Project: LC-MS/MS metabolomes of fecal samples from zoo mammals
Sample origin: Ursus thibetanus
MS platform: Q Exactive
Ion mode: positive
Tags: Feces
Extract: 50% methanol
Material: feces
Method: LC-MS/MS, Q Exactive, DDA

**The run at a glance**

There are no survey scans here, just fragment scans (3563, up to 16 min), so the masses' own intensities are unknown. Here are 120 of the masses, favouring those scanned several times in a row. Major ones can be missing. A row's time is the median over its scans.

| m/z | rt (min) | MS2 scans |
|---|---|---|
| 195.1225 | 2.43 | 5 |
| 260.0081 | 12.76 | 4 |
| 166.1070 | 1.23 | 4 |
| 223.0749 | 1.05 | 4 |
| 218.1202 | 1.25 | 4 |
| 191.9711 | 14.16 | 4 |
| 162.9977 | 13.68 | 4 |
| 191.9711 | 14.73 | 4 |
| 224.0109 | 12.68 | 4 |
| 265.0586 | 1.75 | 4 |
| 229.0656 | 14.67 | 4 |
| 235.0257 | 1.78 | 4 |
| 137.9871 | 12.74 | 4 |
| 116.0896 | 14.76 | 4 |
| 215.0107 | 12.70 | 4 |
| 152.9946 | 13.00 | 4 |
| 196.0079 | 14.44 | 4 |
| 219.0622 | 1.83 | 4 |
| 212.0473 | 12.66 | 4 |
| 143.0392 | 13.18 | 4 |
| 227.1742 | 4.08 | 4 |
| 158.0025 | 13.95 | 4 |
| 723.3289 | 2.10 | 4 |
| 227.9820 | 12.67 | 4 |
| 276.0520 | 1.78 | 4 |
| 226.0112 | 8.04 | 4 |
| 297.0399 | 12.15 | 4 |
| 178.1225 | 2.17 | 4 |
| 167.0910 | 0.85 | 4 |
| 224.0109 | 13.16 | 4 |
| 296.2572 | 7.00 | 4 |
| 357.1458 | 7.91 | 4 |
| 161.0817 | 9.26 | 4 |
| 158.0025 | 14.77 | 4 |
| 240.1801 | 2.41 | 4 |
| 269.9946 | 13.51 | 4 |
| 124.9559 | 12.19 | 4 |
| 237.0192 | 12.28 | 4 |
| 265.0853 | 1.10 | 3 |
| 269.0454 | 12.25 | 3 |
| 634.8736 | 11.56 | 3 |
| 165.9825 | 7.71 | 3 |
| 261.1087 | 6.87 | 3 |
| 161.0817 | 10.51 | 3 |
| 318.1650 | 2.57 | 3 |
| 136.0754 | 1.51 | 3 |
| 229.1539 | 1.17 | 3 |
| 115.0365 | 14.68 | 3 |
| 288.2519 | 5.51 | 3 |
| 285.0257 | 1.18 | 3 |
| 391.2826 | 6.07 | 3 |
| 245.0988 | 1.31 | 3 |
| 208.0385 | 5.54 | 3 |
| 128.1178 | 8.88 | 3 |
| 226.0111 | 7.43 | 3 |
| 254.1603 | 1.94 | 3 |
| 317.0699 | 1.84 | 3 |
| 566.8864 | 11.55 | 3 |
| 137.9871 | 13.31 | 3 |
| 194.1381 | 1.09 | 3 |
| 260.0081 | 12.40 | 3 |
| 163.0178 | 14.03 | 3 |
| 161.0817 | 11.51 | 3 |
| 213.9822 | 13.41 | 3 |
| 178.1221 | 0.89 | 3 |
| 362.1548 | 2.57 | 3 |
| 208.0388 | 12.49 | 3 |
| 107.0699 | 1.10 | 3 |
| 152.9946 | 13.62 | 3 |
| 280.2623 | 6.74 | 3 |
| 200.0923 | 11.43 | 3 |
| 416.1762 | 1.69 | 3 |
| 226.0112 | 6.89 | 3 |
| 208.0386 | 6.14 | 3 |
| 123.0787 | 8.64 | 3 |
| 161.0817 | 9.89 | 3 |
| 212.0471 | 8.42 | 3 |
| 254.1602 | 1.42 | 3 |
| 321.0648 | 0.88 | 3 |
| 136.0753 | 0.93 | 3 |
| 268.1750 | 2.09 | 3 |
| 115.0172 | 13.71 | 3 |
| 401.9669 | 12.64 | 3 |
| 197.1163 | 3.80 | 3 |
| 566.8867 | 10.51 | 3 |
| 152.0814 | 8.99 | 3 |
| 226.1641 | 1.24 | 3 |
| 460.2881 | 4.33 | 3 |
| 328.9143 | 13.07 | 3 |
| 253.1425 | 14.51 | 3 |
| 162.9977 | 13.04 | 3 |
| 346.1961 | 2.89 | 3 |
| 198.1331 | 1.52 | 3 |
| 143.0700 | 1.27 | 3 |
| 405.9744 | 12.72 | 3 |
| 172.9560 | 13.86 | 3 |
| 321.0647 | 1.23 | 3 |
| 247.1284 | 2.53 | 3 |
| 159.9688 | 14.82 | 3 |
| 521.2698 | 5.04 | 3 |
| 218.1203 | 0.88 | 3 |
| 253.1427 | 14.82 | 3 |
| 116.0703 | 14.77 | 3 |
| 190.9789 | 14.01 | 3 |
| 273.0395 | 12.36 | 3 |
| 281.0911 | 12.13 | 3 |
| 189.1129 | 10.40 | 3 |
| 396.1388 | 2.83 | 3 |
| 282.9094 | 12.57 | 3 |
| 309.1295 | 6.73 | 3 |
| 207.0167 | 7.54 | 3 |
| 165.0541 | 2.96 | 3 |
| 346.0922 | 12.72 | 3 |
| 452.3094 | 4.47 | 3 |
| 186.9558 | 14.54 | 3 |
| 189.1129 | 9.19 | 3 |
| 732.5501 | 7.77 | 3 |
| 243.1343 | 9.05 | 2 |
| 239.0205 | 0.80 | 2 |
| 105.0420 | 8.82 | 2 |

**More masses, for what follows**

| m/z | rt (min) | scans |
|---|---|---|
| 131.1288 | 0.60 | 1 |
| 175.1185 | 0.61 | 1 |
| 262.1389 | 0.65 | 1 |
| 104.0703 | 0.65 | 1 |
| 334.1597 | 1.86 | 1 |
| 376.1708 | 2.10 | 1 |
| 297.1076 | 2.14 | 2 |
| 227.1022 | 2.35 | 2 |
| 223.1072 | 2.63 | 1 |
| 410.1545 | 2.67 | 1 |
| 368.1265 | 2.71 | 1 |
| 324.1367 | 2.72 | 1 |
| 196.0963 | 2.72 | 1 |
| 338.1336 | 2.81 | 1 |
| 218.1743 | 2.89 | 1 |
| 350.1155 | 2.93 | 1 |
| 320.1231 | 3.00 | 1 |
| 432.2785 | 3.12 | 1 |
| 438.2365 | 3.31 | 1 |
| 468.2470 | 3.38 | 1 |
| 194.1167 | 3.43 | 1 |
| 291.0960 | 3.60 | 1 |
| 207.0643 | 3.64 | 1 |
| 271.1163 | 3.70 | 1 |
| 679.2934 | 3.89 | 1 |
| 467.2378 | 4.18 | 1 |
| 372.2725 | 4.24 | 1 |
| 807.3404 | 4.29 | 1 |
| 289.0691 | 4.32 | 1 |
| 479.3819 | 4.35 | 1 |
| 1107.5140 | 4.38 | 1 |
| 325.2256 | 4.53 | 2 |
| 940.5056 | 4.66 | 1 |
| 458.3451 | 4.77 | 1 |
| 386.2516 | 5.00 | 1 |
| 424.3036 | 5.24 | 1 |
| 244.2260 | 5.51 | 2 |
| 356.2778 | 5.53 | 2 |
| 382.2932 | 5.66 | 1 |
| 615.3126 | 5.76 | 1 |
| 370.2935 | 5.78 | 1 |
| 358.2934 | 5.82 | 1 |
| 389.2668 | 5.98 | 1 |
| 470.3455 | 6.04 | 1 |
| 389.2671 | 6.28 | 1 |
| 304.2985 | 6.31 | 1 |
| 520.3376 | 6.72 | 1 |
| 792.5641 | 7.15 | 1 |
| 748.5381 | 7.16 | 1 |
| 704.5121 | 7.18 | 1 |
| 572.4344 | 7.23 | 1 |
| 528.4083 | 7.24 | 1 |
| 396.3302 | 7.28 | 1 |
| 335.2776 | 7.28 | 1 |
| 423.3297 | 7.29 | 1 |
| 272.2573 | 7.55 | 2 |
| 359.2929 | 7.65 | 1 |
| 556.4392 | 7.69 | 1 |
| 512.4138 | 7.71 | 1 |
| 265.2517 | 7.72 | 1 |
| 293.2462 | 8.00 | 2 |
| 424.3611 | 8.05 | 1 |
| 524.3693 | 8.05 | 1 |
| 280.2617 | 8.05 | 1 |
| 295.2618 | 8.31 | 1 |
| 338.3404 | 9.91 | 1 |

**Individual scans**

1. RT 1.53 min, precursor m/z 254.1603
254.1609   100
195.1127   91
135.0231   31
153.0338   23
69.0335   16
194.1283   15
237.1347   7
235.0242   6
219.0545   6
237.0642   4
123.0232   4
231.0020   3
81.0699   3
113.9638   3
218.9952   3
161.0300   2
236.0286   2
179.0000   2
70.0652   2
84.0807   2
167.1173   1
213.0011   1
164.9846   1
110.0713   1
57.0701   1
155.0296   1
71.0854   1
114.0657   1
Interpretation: [M+H]+ of C11H19N5O2; a weak lead is Verpacamide A, NC(N)=NCCCC1NC(=O)C2CCCN2C1=O or something close to it. Confidence 0.54.
Assigned peaks: 69.0335 C4H5O+ | 194.1283 C10H16N3O+ (CH4N2O lost) | 195.1127 C10H15N2O2+ (CH5N3 lost) | 237.1347 C11H17N4O2+ (NH3 lost) | 254.1609 precursor

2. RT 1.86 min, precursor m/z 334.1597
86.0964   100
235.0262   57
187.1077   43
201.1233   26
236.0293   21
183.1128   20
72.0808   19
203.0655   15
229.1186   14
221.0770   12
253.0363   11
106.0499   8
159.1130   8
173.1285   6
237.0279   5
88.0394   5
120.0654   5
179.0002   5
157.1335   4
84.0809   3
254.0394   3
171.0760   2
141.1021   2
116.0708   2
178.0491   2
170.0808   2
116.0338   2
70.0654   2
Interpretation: [M+H]+ of C13H23N3O7; a weak lead is Leu-Asp-Ser, CC(C)CC(N)C(=O)NC(CC(=O)O)C(=O)NC(CO)C(=O)O or something close to it. Confidence 0.50. Class: Polypeptides.
Assigned peaks: 72.0808 C4H10N+ | 86.0964 C5H12N+ | 88.0394 C3H6NO2+ | 106.0499 C3H8NO3+ | 120.0654 C4H10NO3+ | 157.1335 C8H17N2O+ | 159.1130 C7H15N2O2+ | 173.1285 C8H17N2O2+ | 183.1128 C9H15N2O2+ | 187.1077 C8H15N2O3+ | 201.1233 C9H17N2O3+ | 203.0655 C7H11N2O5+ | 221.0770 C7H13N2O6+ | 229.1186 C10H17N2O4+
Possible structures for C13H23N3O7 [M+H]+ (probability): Leu-Asp-Ser, CC(C)CC(N)C(=O)NC(CC(=O)O)C(=O)NC(CO)C(=O)O 23% | something else 77%

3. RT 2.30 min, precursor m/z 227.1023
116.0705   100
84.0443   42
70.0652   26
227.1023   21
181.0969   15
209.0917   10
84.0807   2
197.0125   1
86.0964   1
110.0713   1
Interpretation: Neutral formula C10H14N2O4 ([M+H]+); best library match PyroGlu-Pro, SMILES O=C1CCC(C(=O)N2CCCC2C(=O)O)N1.
Assigned peaks: 70.0652 C4H8N+ pyrrolinium (proline/pyrrolidine immonium) | 84.0443 C4H6NO+ (piece *C1CCC(=O)N1) | 84.0807 C5H10N+ | 116.0705 C5H10NO2+ | 181.0969 C9H13N2O2+ (CH2O2 lost) | 209.0917 C10H13N2O3+ (H2O lost) | 227.1023 precursor

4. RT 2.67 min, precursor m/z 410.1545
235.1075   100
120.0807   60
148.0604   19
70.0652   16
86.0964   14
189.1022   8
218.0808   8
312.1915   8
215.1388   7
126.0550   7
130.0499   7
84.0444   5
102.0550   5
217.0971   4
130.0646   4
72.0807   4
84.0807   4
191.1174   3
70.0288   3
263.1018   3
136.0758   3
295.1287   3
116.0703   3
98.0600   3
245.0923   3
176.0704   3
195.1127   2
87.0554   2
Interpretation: Likely Asp-Phe-Glu, NC(CC(=O)O)C(=O)NC(Cc1ccccc1)C(=O)NC(CCC(=O)O)C(=O)O or a close isomer (C18H23N3O8, [M+H]+). Confidence 0.71.
Assigned peaks: 70.0652 C4H8N+ | 72.0807 C4H10N+ | 84.0444 C4H6NO+ | 86.0964 C5H12N+ | 102.0550 C4H8NO2+ | 120.0807 C8H10N+ | 126.0550 C6H8NO2+ | 130.0499 C5H8NO3+ | 130.0646 C9H8N+ | 148.0604 C5H10NO4+ | 189.1022 C11H13N2O+ | 215.1388 C10H19N2O3+ | 217.0971 C12H13N2O2+ | 218.0808 C12H12NO3+ | 235.1075 C12H15N2O3+

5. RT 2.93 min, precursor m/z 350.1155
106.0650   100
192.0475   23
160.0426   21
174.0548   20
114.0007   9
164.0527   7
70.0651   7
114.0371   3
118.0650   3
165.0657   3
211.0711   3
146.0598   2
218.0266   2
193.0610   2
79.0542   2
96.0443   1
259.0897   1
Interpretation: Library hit: Ampicillin; C16H19N3O4S; [M+H]+; O=C(NC1C(=O)N2C1SC(C)(C)C2C(=O)O)C(N)c1ccccc1.
Assigned peaks: 70.0651 C4H8N+ | 79.0542 C6H7+ (piece *c1ccccc1) | 96.0443 C5H6NO+ | 106.0650 C7H8N+ (piece *C(N)c1ccccc1) | 114.0007 C4H4NOS+ | 114.0371 C5H8NS+ | 118.0650 C8H8N+ | 146.0598 C9H8NO+ | 160.0426 C6H10NO2S+ | 164.0527 C9H10NS+ | 165.0657 C8H9N2O2+ | 174.0548 C10H8NO2+ | 192.0475 C10H10NOS+ | 193.0610 C9H9N2O3+ | 211.0711 C9H11N2O4+ | 218.0266 C11H8NO2S+ | 259.0897 C14H15N2OS+ (C2H5NO3 lost)

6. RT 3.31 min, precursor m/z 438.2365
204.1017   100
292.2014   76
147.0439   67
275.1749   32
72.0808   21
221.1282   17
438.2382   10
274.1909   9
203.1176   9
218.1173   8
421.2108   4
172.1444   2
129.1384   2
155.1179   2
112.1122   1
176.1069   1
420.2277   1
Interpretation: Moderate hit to Dicoumaroyl Spermidine, O=C(C=Cc1ccc(O)cc1)NCCCCNCCCNC(=O)C=Cc1ccc(O)cc1; C25H31N3O4 as [M+H]+. The formula is firmer than the structure.
Assigned peaks: 72.0808 C4H10N+ | 129.1384 C7H17N2+ | 147.0439 C9H7O2+ | 172.1444 C8H18N3O+ | 203.1176 C12H15N2O+ | 204.1017 C12H14NO2+ | 221.1282 C12H17N2O2+ | 274.1909 C16H24N3O+ | 275.1749 C16H23N2O2+ | 292.2014 C16H26N3O2+ | 420.2277 C25H30N3O3+ (H2O lost) | 421.2108 C25H29N2O4+ (NH3 lost) | 438.2382 precursor

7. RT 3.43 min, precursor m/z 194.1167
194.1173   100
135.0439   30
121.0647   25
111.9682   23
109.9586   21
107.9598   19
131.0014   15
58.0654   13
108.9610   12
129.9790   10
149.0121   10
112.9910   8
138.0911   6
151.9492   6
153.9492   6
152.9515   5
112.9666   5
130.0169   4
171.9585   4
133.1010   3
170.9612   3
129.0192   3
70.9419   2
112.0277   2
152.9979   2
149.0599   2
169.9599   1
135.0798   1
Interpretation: [M+H]+ of C11H15NO2; a weak lead is N-[2-(4-hydroxyphenyl)ethyl]propanamide, CCC(=O)NCCc1ccc(O)cc1 or something close to it.

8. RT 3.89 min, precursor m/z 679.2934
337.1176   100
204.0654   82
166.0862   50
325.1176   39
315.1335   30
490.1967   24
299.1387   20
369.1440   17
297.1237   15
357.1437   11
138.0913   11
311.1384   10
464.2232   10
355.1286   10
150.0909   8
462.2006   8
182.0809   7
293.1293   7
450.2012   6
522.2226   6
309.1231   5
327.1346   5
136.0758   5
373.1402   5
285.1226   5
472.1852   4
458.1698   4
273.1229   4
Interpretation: Tentatively Hv-NCC-1, COC(=O)C1C(=O)c2c([nH]c(Cc3[nH]c(C=O)c(C)c3CCO)c2C)C1c1[nH]c(CC2NC(=O)C(C(O)CO)=C2C)c(C)c1CCC(=O)O (C35H42N4O10, [M+H]+). Confidence 0.56.
Assigned peaks: 136.0758 C8H10NO+ | 138.0913 C8H12NO+ | 150.0909 C9H12NO+ | 166.0862 C9H12NO2+ | 182.0809 C9H12NO3+ | 204.0654 C11H10NO3+ | 273.1229 C15H17N2O3+ | 285.1226 C16H17N2O3+ | 293.1293 C18H17N2O2+ | 297.1237 C17H17N2O3+ | 299.1387 C17H19N2O3+ | 309.1231 C18H17N2O3+ | 311.1384 C18H19N2O3+ | 315.1335 C17H19N2O4+ | 325.1176 C18H17N2O4+ | 327.1346 C18H19N2O4+ | 337.1176 C19H17N2O4+ | 355.1286 C19H19N2O5+ | 357.1437 C19H21N2O5+ | 369.1440 C20H21N2O5+ | 373.1402 C19H21N2O6+ | 450.2012 C25H28N3O5+ | 458.1698 C26H24N3O5+ | 462.2006 C26H28N3O5+ | 472.1852 C27H26N3O5+ | 490.1967 C27H28N3O6+ | 522.2226 C28H32N3O7+
Possible structures for C35H42N4O10 [M+H]+ (probability): Hv-NCC-1, COC(=O)C1C(=O)c2c([nH]c(Cc3[nH]c(C=O)c(C)c3CCO)c2C)C1c1[nH]c(CC2NC(=O)C(C(O)CO)=C2C)c(C)c1CCC(=O)O 56% | something else 44%

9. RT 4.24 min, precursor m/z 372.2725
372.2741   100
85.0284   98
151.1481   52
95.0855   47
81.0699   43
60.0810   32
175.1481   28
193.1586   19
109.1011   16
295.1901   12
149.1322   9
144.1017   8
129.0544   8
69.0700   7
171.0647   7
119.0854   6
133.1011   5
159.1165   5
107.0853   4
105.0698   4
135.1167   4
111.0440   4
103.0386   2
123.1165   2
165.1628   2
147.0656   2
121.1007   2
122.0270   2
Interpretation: Fragments are those of a acylcarnitine. Mass fits CAR 13:1;O, C20H37NO5, as [M+H]+.
Assigned peaks: 60.0810 C3H10N+ | 69.0700 C5H9+ | 81.0699 C6H9+ | 85.0284 C4H5O2+ | 95.0855 C7H11+ | 107.0853 C8H11+ | 109.1011 C8H13+ | 119.0854 C9H11+ | 129.0544 C6H9O3+ | 133.1011 C10H13+ | 144.1017 C7H14NO2+ | 149.1322 C11H17+ | 151.1481 C11H19+ | 159.1165 C12H15+ | 171.0647 C8H11O4+ | 175.1481 C13H19+ | 193.1586 C13H21O+ | 295.1901 C17H27O4+ | 372.2741 precursor

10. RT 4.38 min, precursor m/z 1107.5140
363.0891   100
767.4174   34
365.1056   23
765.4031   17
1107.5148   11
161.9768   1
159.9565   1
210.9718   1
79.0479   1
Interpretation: [M+Na]+ of C50H84O25; a weak lead is Capsianoside ii, C=CC(C)(CCC=C(C)CCC=C(C)CCC=C(C)COC1OC(C)C(O)C(OC2OC(COC3OC(C)C(O)C(O)C3O)C(O)C(O)C2O)C1O)OC1OC(CO)C(O)C(O)C1OC1OC(CO)C(O)C(O)C1O or something close to it. Confidence 0.62.
Assigned peaks: 363.0891 C12H20NaO11+ | 365.1056 C12H22NaO11+ | 767.4174 C38H64NaO14+ | 1107.5148 precursor

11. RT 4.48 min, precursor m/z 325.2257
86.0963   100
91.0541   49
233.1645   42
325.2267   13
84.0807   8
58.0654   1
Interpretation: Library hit: Denatonium; C21H29N2O; [M]+; CC[N+](CC)(CC(=O)Nc1c(C)cccc1C)Cc1ccccc1.
Assigned peaks: 58.0654 C3H8N+ | 84.0807 C5H10N+ | 86.0963 C5H12N+ | 91.0541 C7H7+ benzyl/tropylium | 233.1645 C14H21N2O+ (C7H8 lost) | 325.2267 precursor

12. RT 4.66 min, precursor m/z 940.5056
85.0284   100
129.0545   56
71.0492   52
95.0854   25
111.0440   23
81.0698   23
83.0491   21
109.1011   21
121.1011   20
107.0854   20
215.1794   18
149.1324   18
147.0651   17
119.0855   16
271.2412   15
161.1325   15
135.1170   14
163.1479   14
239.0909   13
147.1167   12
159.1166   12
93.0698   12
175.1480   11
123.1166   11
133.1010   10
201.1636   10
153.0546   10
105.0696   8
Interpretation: [M+NH4]+ of C44H74O20: Hexsose-deoxyHexose + Hexsose-deoxyHexose + C20H32, C=CC(C)(CCC=C(C)CCC=C(C)CCC=C(C)COC1OC(COC2OC(C)C(O)C(O)C2O)C(O)C(O)C1O)OC1OC(CO)C(OC2OC(C)C(O)C(O)C2O)C(O)C1O, or an isomer much like it. Confidence 0.96.
Assigned peaks: 71.0492 C4H7O+ | 81.0698 C6H9+ | 83.0491 C5H7O+ | 85.0284 C4H5O2+ | 93.0698 C7H9+ | 95.0854 C7H11+ | 105.0696 C8H9+ | 107.0854 C8H11+ | 109.1011 C8H13+ | 111.0440 C6H7O2+ | 119.0855 C9H11+ | 121.1011 C9H13+ | 123.1166 C9H15+ | 129.0545 C6H9O3+ | 133.1010 C10H13+ | 135.1170 C10H15+ | 147.0651 C6H11O4+ | 147.1167 C11H15+ | 149.1324 C11H17+ | 153.0546 C8H9O3+ | 159.1166 C12H15+ | 161.1325 C12H17+ | 163.1479 C12H19+ | 175.1480 C13H19+ | 201.1636 C15H21+ | 215.1794 C16H23+ | 239.0909 C12H15O5+ | 271.2412 C20H31+

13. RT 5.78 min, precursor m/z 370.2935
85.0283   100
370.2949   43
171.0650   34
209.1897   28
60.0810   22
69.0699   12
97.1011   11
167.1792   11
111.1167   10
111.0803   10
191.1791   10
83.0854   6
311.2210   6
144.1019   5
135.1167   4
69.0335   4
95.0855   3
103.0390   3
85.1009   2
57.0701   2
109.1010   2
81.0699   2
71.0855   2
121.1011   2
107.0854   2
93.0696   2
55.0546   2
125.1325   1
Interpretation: Fragments are those of a acylcarnitine. Mass fits CAR 14:1, C21H39NO4, as [M+H]+.
Assigned peaks: 60.0810 C3H10N+ | 69.0699 C5H9+ | 83.0854 C6H11+ | 85.0283 C4H5O2+ | 97.1011 C7H13+ | 111.0803 C7H11O+ | 111.1167 C8H15+ | 144.1019 C7H14NO2+ | 167.1792 C12H23+ | 171.0650 C8H11O4+ | 191.1791 C14H23+ | 209.1897 C14H25O+ | 311.2210 C18H31O4+ (C3H9N lost) | 370.2949 precursor

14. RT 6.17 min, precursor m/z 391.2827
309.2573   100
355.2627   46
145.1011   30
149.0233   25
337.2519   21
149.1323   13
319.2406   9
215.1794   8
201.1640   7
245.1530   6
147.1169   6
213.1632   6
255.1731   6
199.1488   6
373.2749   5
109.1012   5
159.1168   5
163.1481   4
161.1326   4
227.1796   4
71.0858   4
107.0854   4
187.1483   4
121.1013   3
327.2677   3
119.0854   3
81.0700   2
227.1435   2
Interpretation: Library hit: 12-Ketolithocholic acid; C24H38O4; [M+H]+; CC(CCC(=O)O)C1CCC2C3CCC4CC(O)CCC4(C)C3CC(=O)C12C.
Assigned peaks: 81.0700 C6H9+ | 107.0854 C8H11+ | 109.1012 C8H13+ | 119.0854 C9H11+ | 121.1013 C9H13+ | 145.1011 C11H13+ | 147.1169 C11H15+ | 149.1323 C11H17+ | 159.1168 C12H15+ | 161.1326 C12H17+ | 163.1481 C12H19+ | 187.1483 C14H19+ | 199.1488 C15H19+ | 201.1640 C15H21+ | 213.1632 C16H21+ | 215.1794 C16H23+ | 227.1796 C17H23+ | 245.1530 C16H21O2+ | 309.2573 C23H33+ | 319.2406 C24H31+ | 327.2677 C23H35O+ (CH2O2 + H2O lost) | 337.2519 C24H33O+ (3 H2O lost) | 355.2627 C24H35O2+ (2 H2O lost) | 373.2749 C24H37O3+ (H2O lost)

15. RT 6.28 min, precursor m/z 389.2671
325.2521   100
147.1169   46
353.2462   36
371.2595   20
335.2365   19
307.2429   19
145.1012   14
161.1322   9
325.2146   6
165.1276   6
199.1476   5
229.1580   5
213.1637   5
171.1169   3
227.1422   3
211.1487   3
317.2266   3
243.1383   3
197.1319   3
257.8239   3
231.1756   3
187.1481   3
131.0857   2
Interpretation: Tentatively 3,12-Diketocholanic acid, CC(CCC(=O)O)C1CCC2C3CCC4CC(=O)CCC4(C)C3CC(=O)C12C (C24H36O4, [M+H]+). Confidence 0.65.
Assigned peaks: 145.1012 C11H13+ | 147.1169 C11H15+ | 161.1322 C12H17+ | 165.1276 C11H17O+ | 199.1476 C15H19+ | 213.1637 C16H21+ | 229.1580 C16H21O+ | 307.2429 C23H31+ | 325.2521 C23H33O+ (CH2O2 + H2O lost) | 335.2365 C24H31O+ (3 H2O lost) | 353.2462 C24H33O2+ (2 H2O lost)
Possible structures for C24H36O4 [M+H]+ (probability): 3,12-Diketocholanic acid, CC(CCC(=O)O)C1CCC2C3CCC4CC(=O)CCC4(C)C3CC(=O)C12C 65% | 3,7-Diketocholanic acid, CC(CCC(=O)O)C1CCC2C3C(=O)CC4CC(=O)CCC4(C)C3CCC12C 4% | something else 31%

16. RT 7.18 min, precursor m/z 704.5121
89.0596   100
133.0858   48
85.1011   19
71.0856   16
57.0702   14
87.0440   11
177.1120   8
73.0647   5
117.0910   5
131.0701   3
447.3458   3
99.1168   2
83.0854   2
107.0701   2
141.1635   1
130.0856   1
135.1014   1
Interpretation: [M+NH4]+ of C34H70O13; a weak lead is CCCCCCCCCCOCCOCCOCCOCCOCCOCCOCCOCCOCCOCCOCCOCCO or something close to it. Confidence 0.58.
Assigned peaks: 57.0702 C4H9+ | 71.0856 C5H11+ | 73.0647 C4H9O+ | 85.1011 C6H13+ | 87.0440 C4H7O2+ | 89.0596 C4H9O2+ | 117.0910 C6H13O2+ | 133.0858 C6H13O3+ | 177.1120 C8H17O4+

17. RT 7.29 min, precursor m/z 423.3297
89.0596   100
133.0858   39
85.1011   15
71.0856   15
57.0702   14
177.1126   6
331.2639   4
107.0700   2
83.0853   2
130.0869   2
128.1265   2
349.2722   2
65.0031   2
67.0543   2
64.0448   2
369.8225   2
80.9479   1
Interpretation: [M+H]+ of C22H46O7; a weak lead is CCCCCCCCCCOCCOCCOCCOCCOCCOCCO or something close to it. Confidence 0.59.
Assigned peaks: 57.0702 C4H9+ | 71.0856 C5H11+ | 85.1011 C6H13+ | 89.0596 C4H9O2+ | 133.0858 C6H13O3+ | 177.1126 C8H17O4+

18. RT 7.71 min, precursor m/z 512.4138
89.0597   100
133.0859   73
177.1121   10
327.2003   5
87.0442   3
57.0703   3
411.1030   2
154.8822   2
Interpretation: [M+NH4]+ of C26H54O8; a weak lead is Dodecylheptaglycol, CCCCCCCCCCCCOCCOCCOCCOCCOCCOCCOCCO or something close to it. Confidence 0.56.
Assigned peaks: 89.0597 C4H9O2+ | 133.0859 C6H13O3+ | 177.1121 C8H17O4+ | 327.2003 C14H31O8+

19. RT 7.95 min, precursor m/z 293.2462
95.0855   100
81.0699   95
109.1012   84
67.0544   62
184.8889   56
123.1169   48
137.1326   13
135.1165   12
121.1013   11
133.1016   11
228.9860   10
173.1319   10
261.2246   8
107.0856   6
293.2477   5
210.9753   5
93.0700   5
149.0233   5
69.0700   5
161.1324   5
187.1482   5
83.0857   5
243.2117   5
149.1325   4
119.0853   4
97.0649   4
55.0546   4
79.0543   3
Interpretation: Probably FA 18:3 methyl ester, C19H32O2, as [M+H]+. Confidence 0.72.
Assigned peaks: 67.0544 C5H7+ | 69.0700 C5H9+ | 81.0699 C6H9+ | 83.0857 C6H11+ | 93.0700 C7H9+ | 95.0855 C7H11+ | 107.0856 C8H11+ | 109.1012 C8H13+ | 119.0853 C9H11+ | 121.1013 C9H13+ | 123.1169 C9H15+ | 133.1016 C10H13+ | 135.1165 C10H15+ | 137.1326 C10H17+ | 149.1325 C11H17+ | 161.1324 C12H17+ | 293.2477 precursor

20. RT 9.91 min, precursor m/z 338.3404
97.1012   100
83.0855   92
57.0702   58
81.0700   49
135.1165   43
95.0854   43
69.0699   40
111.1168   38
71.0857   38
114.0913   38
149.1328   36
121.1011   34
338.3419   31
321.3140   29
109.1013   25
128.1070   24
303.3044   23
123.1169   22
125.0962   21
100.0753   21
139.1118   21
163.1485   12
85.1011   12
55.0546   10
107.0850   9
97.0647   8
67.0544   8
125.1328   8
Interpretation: [M+H]+ of FA 22:1 amide, C22H43NO; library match, given at the level the spectrum supports.
Assigned peaks: 55.0546 C4H7+ | 57.0702 C4H9+ | 67.0544 C5H7+ | 69.0699 C5H9+ | 71.0857 C5H11+ | 81.0700 C6H9+ | 83.0855 C6H11+ | 85.1011 C6H13+ | 95.0854 C7H11+ | 97.0647 C6H9O+ | 97.1012 C7H13+ | 100.0753 C5H10NO+ | 107.0850 C8H11+ | 109.1013 C8H13+ | 111.1168 C8H15+ | 114.0913 C6H12NO+ | 121.1011 C9H13+ | 123.1169 C9H15+ | 125.0962 C8H13O+ | 125.1328 C9H17+ | 128.1070 C7H14NO+ | 135.1165 C10H15+ | 139.1118 C9H15O+ | 149.1328 C11H17+ | 163.1485 C12H19+ | 303.3044 C22H39+ (H2O + NH3 lost) | 321.3140 C22H41O+ (NH3 lost) | 338.3419 precursor

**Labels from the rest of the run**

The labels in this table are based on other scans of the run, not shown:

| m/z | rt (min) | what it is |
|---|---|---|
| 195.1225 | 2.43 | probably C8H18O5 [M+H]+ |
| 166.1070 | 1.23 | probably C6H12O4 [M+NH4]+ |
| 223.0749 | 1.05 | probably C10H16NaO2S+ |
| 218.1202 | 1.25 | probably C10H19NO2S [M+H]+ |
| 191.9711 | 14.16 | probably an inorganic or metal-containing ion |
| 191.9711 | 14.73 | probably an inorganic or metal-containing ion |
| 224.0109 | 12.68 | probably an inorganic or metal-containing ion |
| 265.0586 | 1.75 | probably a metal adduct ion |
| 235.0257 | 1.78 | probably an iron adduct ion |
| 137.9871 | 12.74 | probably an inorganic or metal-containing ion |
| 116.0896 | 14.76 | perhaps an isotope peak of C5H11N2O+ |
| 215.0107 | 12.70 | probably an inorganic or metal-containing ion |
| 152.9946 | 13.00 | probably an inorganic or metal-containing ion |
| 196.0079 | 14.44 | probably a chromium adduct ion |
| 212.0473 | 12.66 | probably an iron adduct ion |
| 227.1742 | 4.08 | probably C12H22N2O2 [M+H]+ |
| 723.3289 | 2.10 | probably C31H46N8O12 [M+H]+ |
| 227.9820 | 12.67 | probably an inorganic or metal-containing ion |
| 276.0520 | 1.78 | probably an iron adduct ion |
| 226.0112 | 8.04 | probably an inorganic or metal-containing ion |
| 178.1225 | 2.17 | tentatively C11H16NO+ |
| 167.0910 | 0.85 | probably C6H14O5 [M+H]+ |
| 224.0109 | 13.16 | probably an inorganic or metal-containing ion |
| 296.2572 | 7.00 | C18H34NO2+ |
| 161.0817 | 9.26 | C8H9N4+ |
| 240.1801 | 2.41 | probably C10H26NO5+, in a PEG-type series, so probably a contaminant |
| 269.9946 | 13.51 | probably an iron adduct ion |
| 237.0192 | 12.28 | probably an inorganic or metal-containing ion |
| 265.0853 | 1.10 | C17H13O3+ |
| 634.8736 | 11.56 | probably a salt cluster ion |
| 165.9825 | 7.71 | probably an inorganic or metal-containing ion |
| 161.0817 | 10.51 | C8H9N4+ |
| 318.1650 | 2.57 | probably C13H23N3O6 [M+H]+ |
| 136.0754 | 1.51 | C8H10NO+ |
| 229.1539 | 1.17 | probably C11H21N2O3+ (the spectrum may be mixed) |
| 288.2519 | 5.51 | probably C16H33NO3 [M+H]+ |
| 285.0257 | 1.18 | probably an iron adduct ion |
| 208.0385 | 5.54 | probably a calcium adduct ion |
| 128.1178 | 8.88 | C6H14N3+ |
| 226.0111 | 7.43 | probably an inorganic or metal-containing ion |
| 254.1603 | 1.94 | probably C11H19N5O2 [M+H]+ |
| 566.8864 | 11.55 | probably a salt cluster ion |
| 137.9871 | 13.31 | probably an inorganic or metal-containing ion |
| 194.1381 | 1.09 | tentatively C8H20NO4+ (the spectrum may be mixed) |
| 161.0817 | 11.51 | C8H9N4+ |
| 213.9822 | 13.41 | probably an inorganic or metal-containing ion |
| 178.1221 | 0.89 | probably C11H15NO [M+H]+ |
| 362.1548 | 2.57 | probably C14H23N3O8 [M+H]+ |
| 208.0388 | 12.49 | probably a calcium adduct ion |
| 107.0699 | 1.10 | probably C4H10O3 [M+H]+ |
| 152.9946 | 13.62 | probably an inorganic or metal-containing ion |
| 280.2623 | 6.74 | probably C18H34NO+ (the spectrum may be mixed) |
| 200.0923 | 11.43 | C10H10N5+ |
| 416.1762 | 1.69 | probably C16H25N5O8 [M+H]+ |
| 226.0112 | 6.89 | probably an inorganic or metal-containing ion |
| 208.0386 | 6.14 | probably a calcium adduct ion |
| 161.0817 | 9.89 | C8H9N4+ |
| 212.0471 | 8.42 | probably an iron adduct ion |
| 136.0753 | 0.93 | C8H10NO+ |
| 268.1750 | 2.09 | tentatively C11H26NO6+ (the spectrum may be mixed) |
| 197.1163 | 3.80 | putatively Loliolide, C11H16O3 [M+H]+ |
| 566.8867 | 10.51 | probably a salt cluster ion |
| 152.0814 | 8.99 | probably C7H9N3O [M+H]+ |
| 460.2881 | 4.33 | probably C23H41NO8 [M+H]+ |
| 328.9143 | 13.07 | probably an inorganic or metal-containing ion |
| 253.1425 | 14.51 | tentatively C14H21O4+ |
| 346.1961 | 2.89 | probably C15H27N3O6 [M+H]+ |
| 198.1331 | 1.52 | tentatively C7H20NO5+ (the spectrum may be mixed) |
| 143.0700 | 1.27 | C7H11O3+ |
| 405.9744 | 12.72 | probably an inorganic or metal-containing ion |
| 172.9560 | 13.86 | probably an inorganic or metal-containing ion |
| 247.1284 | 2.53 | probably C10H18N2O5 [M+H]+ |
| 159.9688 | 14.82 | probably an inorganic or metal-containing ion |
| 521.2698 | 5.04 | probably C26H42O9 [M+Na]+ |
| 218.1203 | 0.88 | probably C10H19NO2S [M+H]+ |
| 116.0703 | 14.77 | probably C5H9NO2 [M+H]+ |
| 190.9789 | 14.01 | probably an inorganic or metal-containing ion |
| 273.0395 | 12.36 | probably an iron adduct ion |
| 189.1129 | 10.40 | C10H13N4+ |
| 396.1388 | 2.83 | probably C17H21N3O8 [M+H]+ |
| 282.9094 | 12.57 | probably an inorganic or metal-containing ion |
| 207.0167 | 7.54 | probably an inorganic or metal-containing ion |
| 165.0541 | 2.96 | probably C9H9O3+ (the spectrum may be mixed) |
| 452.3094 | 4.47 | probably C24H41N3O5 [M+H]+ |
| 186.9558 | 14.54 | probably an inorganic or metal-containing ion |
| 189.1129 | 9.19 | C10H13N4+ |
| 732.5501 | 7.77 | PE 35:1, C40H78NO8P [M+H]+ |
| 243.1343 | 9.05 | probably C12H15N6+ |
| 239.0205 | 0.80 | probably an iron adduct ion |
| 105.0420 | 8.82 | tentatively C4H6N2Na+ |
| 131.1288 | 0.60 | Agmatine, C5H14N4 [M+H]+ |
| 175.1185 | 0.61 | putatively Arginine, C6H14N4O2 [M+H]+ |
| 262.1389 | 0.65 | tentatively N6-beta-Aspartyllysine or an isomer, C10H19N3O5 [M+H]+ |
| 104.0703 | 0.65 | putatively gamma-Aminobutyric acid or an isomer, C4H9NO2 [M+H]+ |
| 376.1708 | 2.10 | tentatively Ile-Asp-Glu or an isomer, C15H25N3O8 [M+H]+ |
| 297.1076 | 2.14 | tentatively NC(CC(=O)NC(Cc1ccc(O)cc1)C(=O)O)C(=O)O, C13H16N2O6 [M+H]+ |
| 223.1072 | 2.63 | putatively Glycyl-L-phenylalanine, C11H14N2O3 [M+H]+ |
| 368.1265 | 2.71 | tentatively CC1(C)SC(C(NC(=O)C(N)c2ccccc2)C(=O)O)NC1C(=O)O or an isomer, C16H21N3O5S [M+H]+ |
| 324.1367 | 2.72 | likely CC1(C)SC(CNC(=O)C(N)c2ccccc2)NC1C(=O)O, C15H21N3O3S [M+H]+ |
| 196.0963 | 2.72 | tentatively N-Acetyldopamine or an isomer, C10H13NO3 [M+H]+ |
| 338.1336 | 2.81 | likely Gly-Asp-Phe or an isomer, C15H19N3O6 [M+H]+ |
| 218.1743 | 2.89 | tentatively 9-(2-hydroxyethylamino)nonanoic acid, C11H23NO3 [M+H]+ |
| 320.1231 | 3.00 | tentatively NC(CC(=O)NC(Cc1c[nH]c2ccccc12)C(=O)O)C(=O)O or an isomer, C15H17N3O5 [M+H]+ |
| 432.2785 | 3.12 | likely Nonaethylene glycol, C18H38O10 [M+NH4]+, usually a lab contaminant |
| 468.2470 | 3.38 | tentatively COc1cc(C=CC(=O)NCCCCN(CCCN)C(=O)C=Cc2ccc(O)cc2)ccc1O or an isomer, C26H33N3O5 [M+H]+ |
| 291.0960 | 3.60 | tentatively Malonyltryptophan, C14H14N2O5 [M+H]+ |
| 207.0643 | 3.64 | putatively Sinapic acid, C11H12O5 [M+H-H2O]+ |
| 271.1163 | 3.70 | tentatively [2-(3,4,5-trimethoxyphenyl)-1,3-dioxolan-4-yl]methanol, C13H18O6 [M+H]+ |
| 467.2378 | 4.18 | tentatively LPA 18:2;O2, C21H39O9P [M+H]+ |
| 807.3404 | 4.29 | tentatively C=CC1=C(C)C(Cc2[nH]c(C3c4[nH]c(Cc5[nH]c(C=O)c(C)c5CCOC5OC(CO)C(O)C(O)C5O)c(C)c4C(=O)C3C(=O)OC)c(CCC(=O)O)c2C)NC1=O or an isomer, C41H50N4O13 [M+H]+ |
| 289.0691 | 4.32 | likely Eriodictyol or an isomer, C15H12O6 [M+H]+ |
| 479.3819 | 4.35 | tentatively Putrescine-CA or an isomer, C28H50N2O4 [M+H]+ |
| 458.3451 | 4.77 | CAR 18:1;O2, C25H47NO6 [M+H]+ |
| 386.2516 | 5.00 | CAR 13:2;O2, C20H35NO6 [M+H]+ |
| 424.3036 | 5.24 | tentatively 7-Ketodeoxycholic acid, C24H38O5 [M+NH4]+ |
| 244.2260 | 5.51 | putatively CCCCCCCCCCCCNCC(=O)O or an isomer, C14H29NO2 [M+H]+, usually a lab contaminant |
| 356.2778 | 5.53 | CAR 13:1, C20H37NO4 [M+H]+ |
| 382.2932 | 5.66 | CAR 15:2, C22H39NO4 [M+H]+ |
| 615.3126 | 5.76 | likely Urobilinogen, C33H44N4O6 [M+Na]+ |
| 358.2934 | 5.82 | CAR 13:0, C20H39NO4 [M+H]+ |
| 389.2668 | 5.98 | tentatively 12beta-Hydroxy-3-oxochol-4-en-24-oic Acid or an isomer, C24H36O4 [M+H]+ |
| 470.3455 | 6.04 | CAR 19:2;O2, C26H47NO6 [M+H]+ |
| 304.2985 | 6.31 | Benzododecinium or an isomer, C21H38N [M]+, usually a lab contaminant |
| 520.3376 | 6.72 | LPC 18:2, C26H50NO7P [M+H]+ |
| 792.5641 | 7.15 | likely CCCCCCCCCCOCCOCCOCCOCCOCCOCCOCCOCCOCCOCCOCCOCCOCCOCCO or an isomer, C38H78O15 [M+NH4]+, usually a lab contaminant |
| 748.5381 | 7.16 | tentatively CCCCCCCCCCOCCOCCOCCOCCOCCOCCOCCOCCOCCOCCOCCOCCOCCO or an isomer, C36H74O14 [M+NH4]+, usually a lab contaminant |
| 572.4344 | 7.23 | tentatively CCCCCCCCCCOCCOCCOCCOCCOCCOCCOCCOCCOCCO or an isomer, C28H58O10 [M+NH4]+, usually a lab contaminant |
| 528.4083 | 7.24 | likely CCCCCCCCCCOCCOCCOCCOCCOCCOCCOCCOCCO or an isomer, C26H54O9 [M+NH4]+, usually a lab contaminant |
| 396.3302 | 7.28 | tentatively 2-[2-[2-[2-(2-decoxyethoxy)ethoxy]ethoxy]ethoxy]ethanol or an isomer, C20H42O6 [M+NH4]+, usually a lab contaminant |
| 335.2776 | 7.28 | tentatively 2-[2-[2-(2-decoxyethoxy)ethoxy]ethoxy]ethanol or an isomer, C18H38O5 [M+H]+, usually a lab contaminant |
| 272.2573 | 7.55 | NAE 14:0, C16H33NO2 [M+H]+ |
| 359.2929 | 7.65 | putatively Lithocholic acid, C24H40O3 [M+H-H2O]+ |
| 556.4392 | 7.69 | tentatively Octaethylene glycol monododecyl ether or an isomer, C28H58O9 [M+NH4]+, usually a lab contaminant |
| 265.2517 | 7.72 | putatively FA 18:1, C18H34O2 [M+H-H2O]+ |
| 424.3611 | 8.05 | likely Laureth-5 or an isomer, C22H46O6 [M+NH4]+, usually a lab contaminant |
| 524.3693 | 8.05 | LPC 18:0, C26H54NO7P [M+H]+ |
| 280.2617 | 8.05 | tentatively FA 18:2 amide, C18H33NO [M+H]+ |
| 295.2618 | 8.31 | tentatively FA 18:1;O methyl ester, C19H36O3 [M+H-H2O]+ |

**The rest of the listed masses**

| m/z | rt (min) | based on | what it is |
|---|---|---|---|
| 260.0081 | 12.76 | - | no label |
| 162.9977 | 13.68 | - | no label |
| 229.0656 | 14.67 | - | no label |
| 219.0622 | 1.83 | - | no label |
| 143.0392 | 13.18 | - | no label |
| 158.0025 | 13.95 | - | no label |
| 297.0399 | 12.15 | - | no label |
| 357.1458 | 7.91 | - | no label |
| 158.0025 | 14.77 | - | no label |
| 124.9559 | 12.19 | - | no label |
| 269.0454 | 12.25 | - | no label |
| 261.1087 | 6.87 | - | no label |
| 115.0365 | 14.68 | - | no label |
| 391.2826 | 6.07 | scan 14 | putatively 12-Ketolithocholic acid, C24H38O4 [M+H]+ |
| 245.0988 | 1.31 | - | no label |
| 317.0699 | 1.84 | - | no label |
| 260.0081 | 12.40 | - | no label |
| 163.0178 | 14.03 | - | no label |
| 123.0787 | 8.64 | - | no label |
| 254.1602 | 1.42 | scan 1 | tentatively Verpacamide A or an isomer, C11H19N5O2 [M+H]+ |
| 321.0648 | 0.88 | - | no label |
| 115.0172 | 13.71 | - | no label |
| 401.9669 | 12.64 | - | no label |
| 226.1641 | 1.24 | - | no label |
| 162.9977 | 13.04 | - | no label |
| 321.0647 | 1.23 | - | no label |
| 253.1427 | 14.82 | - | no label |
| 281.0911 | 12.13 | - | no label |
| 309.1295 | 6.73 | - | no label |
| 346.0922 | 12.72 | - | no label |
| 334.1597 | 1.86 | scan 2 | tentatively Leu-Asp-Ser or an isomer, C13H23N3O7 [M+H]+ |
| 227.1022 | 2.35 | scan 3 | putatively PyroGlu-Pro, C10H14N2O4 [M+H]+ |
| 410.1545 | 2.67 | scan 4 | likely Asp-Phe-Glu or an isomer, C18H23N3O8 [M+H]+ |
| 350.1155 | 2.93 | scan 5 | putatively Ampicillin, C16H19N3O4S [M+H]+ |
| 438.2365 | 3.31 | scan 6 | tentatively Dicoumaroyl Spermidine or an isomer, C25H31N3O4 [M+H]+ |
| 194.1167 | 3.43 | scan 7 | tentatively N-[2-(4-hydroxyphenyl)ethyl]propanamide or an isomer, C11H15NO2 [M+H]+ |
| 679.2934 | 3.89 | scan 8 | tentatively Hv-NCC-1, C35H42N4O10 [M+H]+ |
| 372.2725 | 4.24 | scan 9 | CAR 13:1;O, C20H37NO5 [M+H]+ |
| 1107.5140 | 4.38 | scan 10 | tentatively Capsianoside ii or an isomer, C50H84O25 [M+Na]+ |
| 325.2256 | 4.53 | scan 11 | putatively Denatonium, C21H29N2O [M]+, usually a lab contaminant |
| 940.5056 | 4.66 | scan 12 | Hexsose-deoxyHexose + Hexsose-deoxyHexose + C20H32 or an isomer, C44H74O20 [M+NH4]+ |
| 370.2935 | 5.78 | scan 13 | CAR 14:1, C21H39NO4 [M+H]+ |
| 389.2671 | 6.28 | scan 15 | tentatively 3,12-Diketocholanic acid, C24H36O4 [M+H]+ |
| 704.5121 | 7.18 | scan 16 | tentatively CCCCCCCCCCOCCOCCOCCOCCOCCOCCOCCOCCOCCOCCOCCOCCO or an isomer, C34H70O13 [M+NH4]+, usually a lab contaminant |
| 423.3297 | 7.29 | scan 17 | tentatively CCCCCCCCCCOCCOCCOCCOCCOCCOCCO or an isomer, C22H46O7 [M+H]+, usually a lab contaminant |
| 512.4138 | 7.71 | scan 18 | tentatively Dodecylheptaglycol or an isomer, C26H54O8 [M+NH4]+, usually a lab contaminant |
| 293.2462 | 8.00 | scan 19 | likely FA 18:3 methyl ester, C19H32O2 [M+H]+ |
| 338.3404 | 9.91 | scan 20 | putatively FA 22:1 amide, C22H43NO [M+H]+, usually a lab contaminant |

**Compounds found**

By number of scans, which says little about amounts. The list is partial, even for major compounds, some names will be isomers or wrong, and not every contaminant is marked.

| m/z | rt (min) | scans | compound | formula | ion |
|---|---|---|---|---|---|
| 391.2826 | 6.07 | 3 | putatively 12-Ketolithocholic acid | C24H38O4 | [M+H]+ |
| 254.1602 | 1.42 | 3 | tentatively Verpacamide A or an isomer | C11H19N5O2 | [M+H]+ |
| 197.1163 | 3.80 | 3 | putatively Loliolide | C11H16O3 | [M+H]+ |
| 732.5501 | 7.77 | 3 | PE 35:1 | C40H78NO8P | [M+H]+ |
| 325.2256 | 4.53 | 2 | putatively Denatonium, usually a lab contaminant | C21H29N2O | [M]+ |
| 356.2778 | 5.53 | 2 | CAR 13:1 | C20H37NO4 | [M+H]+ |
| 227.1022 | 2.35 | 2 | putatively PyroGlu-Pro | C10H14N2O4 | [M+H]+ |
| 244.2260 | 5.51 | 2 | putatively CCCCCCCCCCCCNCC(=O)O or an isomer, usually a lab contaminant | C14H29NO2 | [M+H]+ |
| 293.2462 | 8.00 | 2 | likely FA 18:3 methyl ester | C19H32O2 | [M+H]+ |
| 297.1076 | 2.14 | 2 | tentatively NC(CC(=O)NC(Cc1ccc(O)cc1)C(=O)O)C(=O)O | C13H16N2O6 | [M+H]+ |
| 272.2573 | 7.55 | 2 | NAE 14:0 | C16H33NO2 | [M+H]+ |
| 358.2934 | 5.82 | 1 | CAR 13:0 | C20H39NO4 | [M+H]+ |
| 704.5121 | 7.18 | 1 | tentatively CCCCCCCCCCOCCOCCOCCOCCOCCOCCOCCOCCOCCOCCOCCOCCO or an isomer, usually a lab contaminant | C34H70O13 | [M+NH4]+ |
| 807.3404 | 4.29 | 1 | tentatively C=CC1=C(C)C(Cc2[nH]c(C3c4[nH]c(Cc5[nH]c(C=O)c(C)c5CCOC5OC(CO)C(O)C(O)C5O)c(C)c4C(=O)C3C(=O)OC)c(CCC(=O)O)c2C)NC1=O or an isomer | C41H50N4O13 | [M+H]+ |
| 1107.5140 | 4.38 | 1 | tentatively Capsianoside ii or an isomer | C50H84O25 | [M+Na]+ |
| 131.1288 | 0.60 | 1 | Agmatine | C5H14N4 | [M+H]+ |
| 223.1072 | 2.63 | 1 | putatively Glycyl-L-phenylalanine | C11H14N2O3 | [M+H]+ |
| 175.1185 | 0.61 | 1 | putatively Arginine | C6H14N4O2 | [M+H]+ |
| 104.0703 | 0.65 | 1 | putatively gamma-Aminobutyric acid or an isomer | C4H9NO2 | [M+H]+ |
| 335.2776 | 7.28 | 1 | tentatively 2-[2-[2-(2-decoxyethoxy)ethoxy]ethoxy]ethanol or an isomer, usually a lab contaminant | C18H38O5 | [M+H]+ |
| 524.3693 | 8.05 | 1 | LPC 18:0 | C26H54NO7P | [M+H]+ |
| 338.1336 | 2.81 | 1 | likely Gly-Asp-Phe or an isomer | C15H19N3O6 | [M+H]+ |
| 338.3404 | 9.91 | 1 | putatively FA 22:1 amide, usually a lab contaminant | C22H43NO | [M+H]+ |
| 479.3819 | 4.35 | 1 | tentatively Putrescine-CA or an isomer | C28H50N2O4 | [M+H]+ |
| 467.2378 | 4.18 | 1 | tentatively LPA 18:2;O2 | C21H39O9P | [M+H]+ |
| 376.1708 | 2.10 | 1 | tentatively Ile-Asp-Glu or an isomer | C15H25N3O8 | [M+H]+ |
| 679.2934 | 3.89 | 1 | tentatively Hv-NCC-1 | C35H42N4O10 | [M+H]+ |
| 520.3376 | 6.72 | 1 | LPC 18:2 | C26H50NO7P | [M+H]+ |
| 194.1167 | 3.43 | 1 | tentatively N-[2-(4-hydroxyphenyl)ethyl]propanamide or an isomer | C11H15NO2 | [M+H]+ |
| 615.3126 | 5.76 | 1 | likely Urobilinogen | C33H44N4O6 | [M+Na]+ |
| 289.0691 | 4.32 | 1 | likely Eriodictyol or an isomer | C15H12O6 | [M+H]+ |
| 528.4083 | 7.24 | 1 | likely CCCCCCCCCCOCCOCCOCCOCCOCCOCCOCCOCCO or an isomer, usually a lab contaminant | C26H54O9 | [M+NH4]+ |
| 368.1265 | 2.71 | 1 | tentatively CC1(C)SC(C(NC(=O)C(N)c2ccccc2)C(=O)O)NC1C(=O)O or an isomer | C16H21N3O5S | [M+H]+ |
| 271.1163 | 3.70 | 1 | tentatively [2-(3,4,5-trimethoxyphenyl)-1,3-dioxolan-4-yl]methanol | C13H18O6 | [M+H]+ |
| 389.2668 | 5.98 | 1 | tentatively 12beta-Hydroxy-3-oxochol-4-en-24-oic Acid or an isomer | C24H36O4 | [M+H]+ |
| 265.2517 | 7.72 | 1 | putatively FA 18:1 | C18H34O2 | [M+H-H2O]+ |
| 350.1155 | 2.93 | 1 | putatively Ampicillin | C16H19N3O4S | [M+H]+ |
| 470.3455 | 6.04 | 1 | CAR 19:2;O2 | C26H47NO6 | [M+H]+ |
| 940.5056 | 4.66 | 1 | Hexsose-deoxyHexose + Hexsose-deoxyHexose + C20H32 or an isomer | C44H74O20 | [M+NH4]+ |
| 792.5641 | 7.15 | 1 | likely CCCCCCCCCCOCCOCCOCCOCCOCCOCCOCCOCCOCCOCCOCCOCCOCCOCCO or an isomer, usually a lab contaminant | C38H78O15 | [M+NH4]+ |
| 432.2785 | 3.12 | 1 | likely Nonaethylene glycol, usually a lab contaminant | C18H38O10 | [M+NH4]+ |
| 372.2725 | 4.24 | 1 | CAR 13:1;O | C20H37NO5 | [M+H]+ |
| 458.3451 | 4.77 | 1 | CAR 18:1;O2 | C25H47NO6 | [M+H]+ |
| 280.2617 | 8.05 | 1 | tentatively FA 18:2 amide | C18H33NO | [M+H]+ |
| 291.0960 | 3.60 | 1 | tentatively Malonyltryptophan | C14H14N2O5 | [M+H]+ |
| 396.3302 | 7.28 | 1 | tentatively 2-[2-[2-[2-(2-decoxyethoxy)ethoxy]ethoxy]ethoxy]ethanol or an isomer, usually a lab contaminant | C20H42O6 | [M+NH4]+ |
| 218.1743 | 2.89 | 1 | tentatively 9-(2-hydroxyethylamino)nonanoic acid | C11H23NO3 | [M+H]+ |
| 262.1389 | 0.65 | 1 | tentatively N6-beta-Aspartyllysine or an isomer | C10H19N3O5 | [M+H]+ |
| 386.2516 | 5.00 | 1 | CAR 13:2;O2 | C20H35NO6 | [M+H]+ |
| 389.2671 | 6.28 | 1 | tentatively 3,12-Diketocholanic acid | C24H36O4 | [M+H]+ |
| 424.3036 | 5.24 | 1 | tentatively 7-Ketodeoxycholic acid | C24H38O5 | [M+NH4]+ |
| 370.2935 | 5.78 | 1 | CAR 14:1 | C21H39NO4 | [M+H]+ |
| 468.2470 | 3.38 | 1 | tentatively COc1cc(C=CC(=O)NCCCCN(CCCN)C(=O)C=Cc2ccc(O)cc2)ccc1O or an isomer | C26H33N3O5 | [M+H]+ |
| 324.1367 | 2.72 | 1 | likely CC1(C)SC(CNC(=O)C(N)c2ccccc2)NC1C(=O)O | C15H21N3O3S | [M+H]+ |
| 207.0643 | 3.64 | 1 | putatively Sinapic acid | C11H12O5 | [M+H-H2O]+ |
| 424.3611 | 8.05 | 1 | likely Laureth-5 or an isomer, usually a lab contaminant | C22H46O6 | [M+NH4]+ |
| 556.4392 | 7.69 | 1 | tentatively Octaethylene glycol monododecyl ether or an isomer, usually a lab contaminant | C28H58O9 | [M+NH4]+ |
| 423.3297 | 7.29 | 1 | tentatively CCCCCCCCCCOCCOCCOCCOCCOCCOCCO or an isomer, usually a lab contaminant | C22H46O7 | [M+H]+ |
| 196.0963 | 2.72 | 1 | tentatively N-Acetyldopamine or an isomer | C10H13NO3 | [M+H]+ |
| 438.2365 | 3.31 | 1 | tentatively Dicoumaroyl Spermidine or an isomer | C25H31N3O4 | [M+H]+ |
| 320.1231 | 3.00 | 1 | tentatively NC(CC(=O)NC(Cc1c[nH]c2ccccc12)C(=O)O)C(=O)O or an isomer | C15H17N3O5 | [M+H]+ |
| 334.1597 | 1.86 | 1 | tentatively Leu-Asp-Ser or an isomer | C13H23N3O7 | [M+H]+ |
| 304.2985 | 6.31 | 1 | Benzododecinium or an isomer, usually a lab contaminant | C21H38N | [M]+ |
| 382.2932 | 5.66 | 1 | CAR 15:2 | C22H39NO4 | [M+H]+ |
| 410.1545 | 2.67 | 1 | likely Asp-Phe-Glu or an isomer | C18H23N3O8 | [M+H]+ |
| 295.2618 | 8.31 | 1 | tentatively FA 18:1;O methyl ester | C19H36O3 | [M+H-H2O]+ |
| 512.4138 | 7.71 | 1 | tentatively Dodecylheptaglycol or an isomer, usually a lab contaminant | C26H54O8 | [M+NH4]+ |
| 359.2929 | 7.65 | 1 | putatively Lithocholic acid | C24H40O3 | [M+H-H2O]+ |
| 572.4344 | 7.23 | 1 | tentatively CCCCCCCCCCOCCOCCOCCOCCOCCOCCOCCOCCOCCO or an isomer, usually a lab contaminant | C28H58O10 | [M+NH4]+ |
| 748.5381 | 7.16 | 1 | tentatively CCCCCCCCCCOCCOCCOCCOCCOCCOCCOCCOCCOCCOCCOCCOCCOCCO or an isomer, usually a lab contaminant | C36H74O14 | [M+NH4]+ |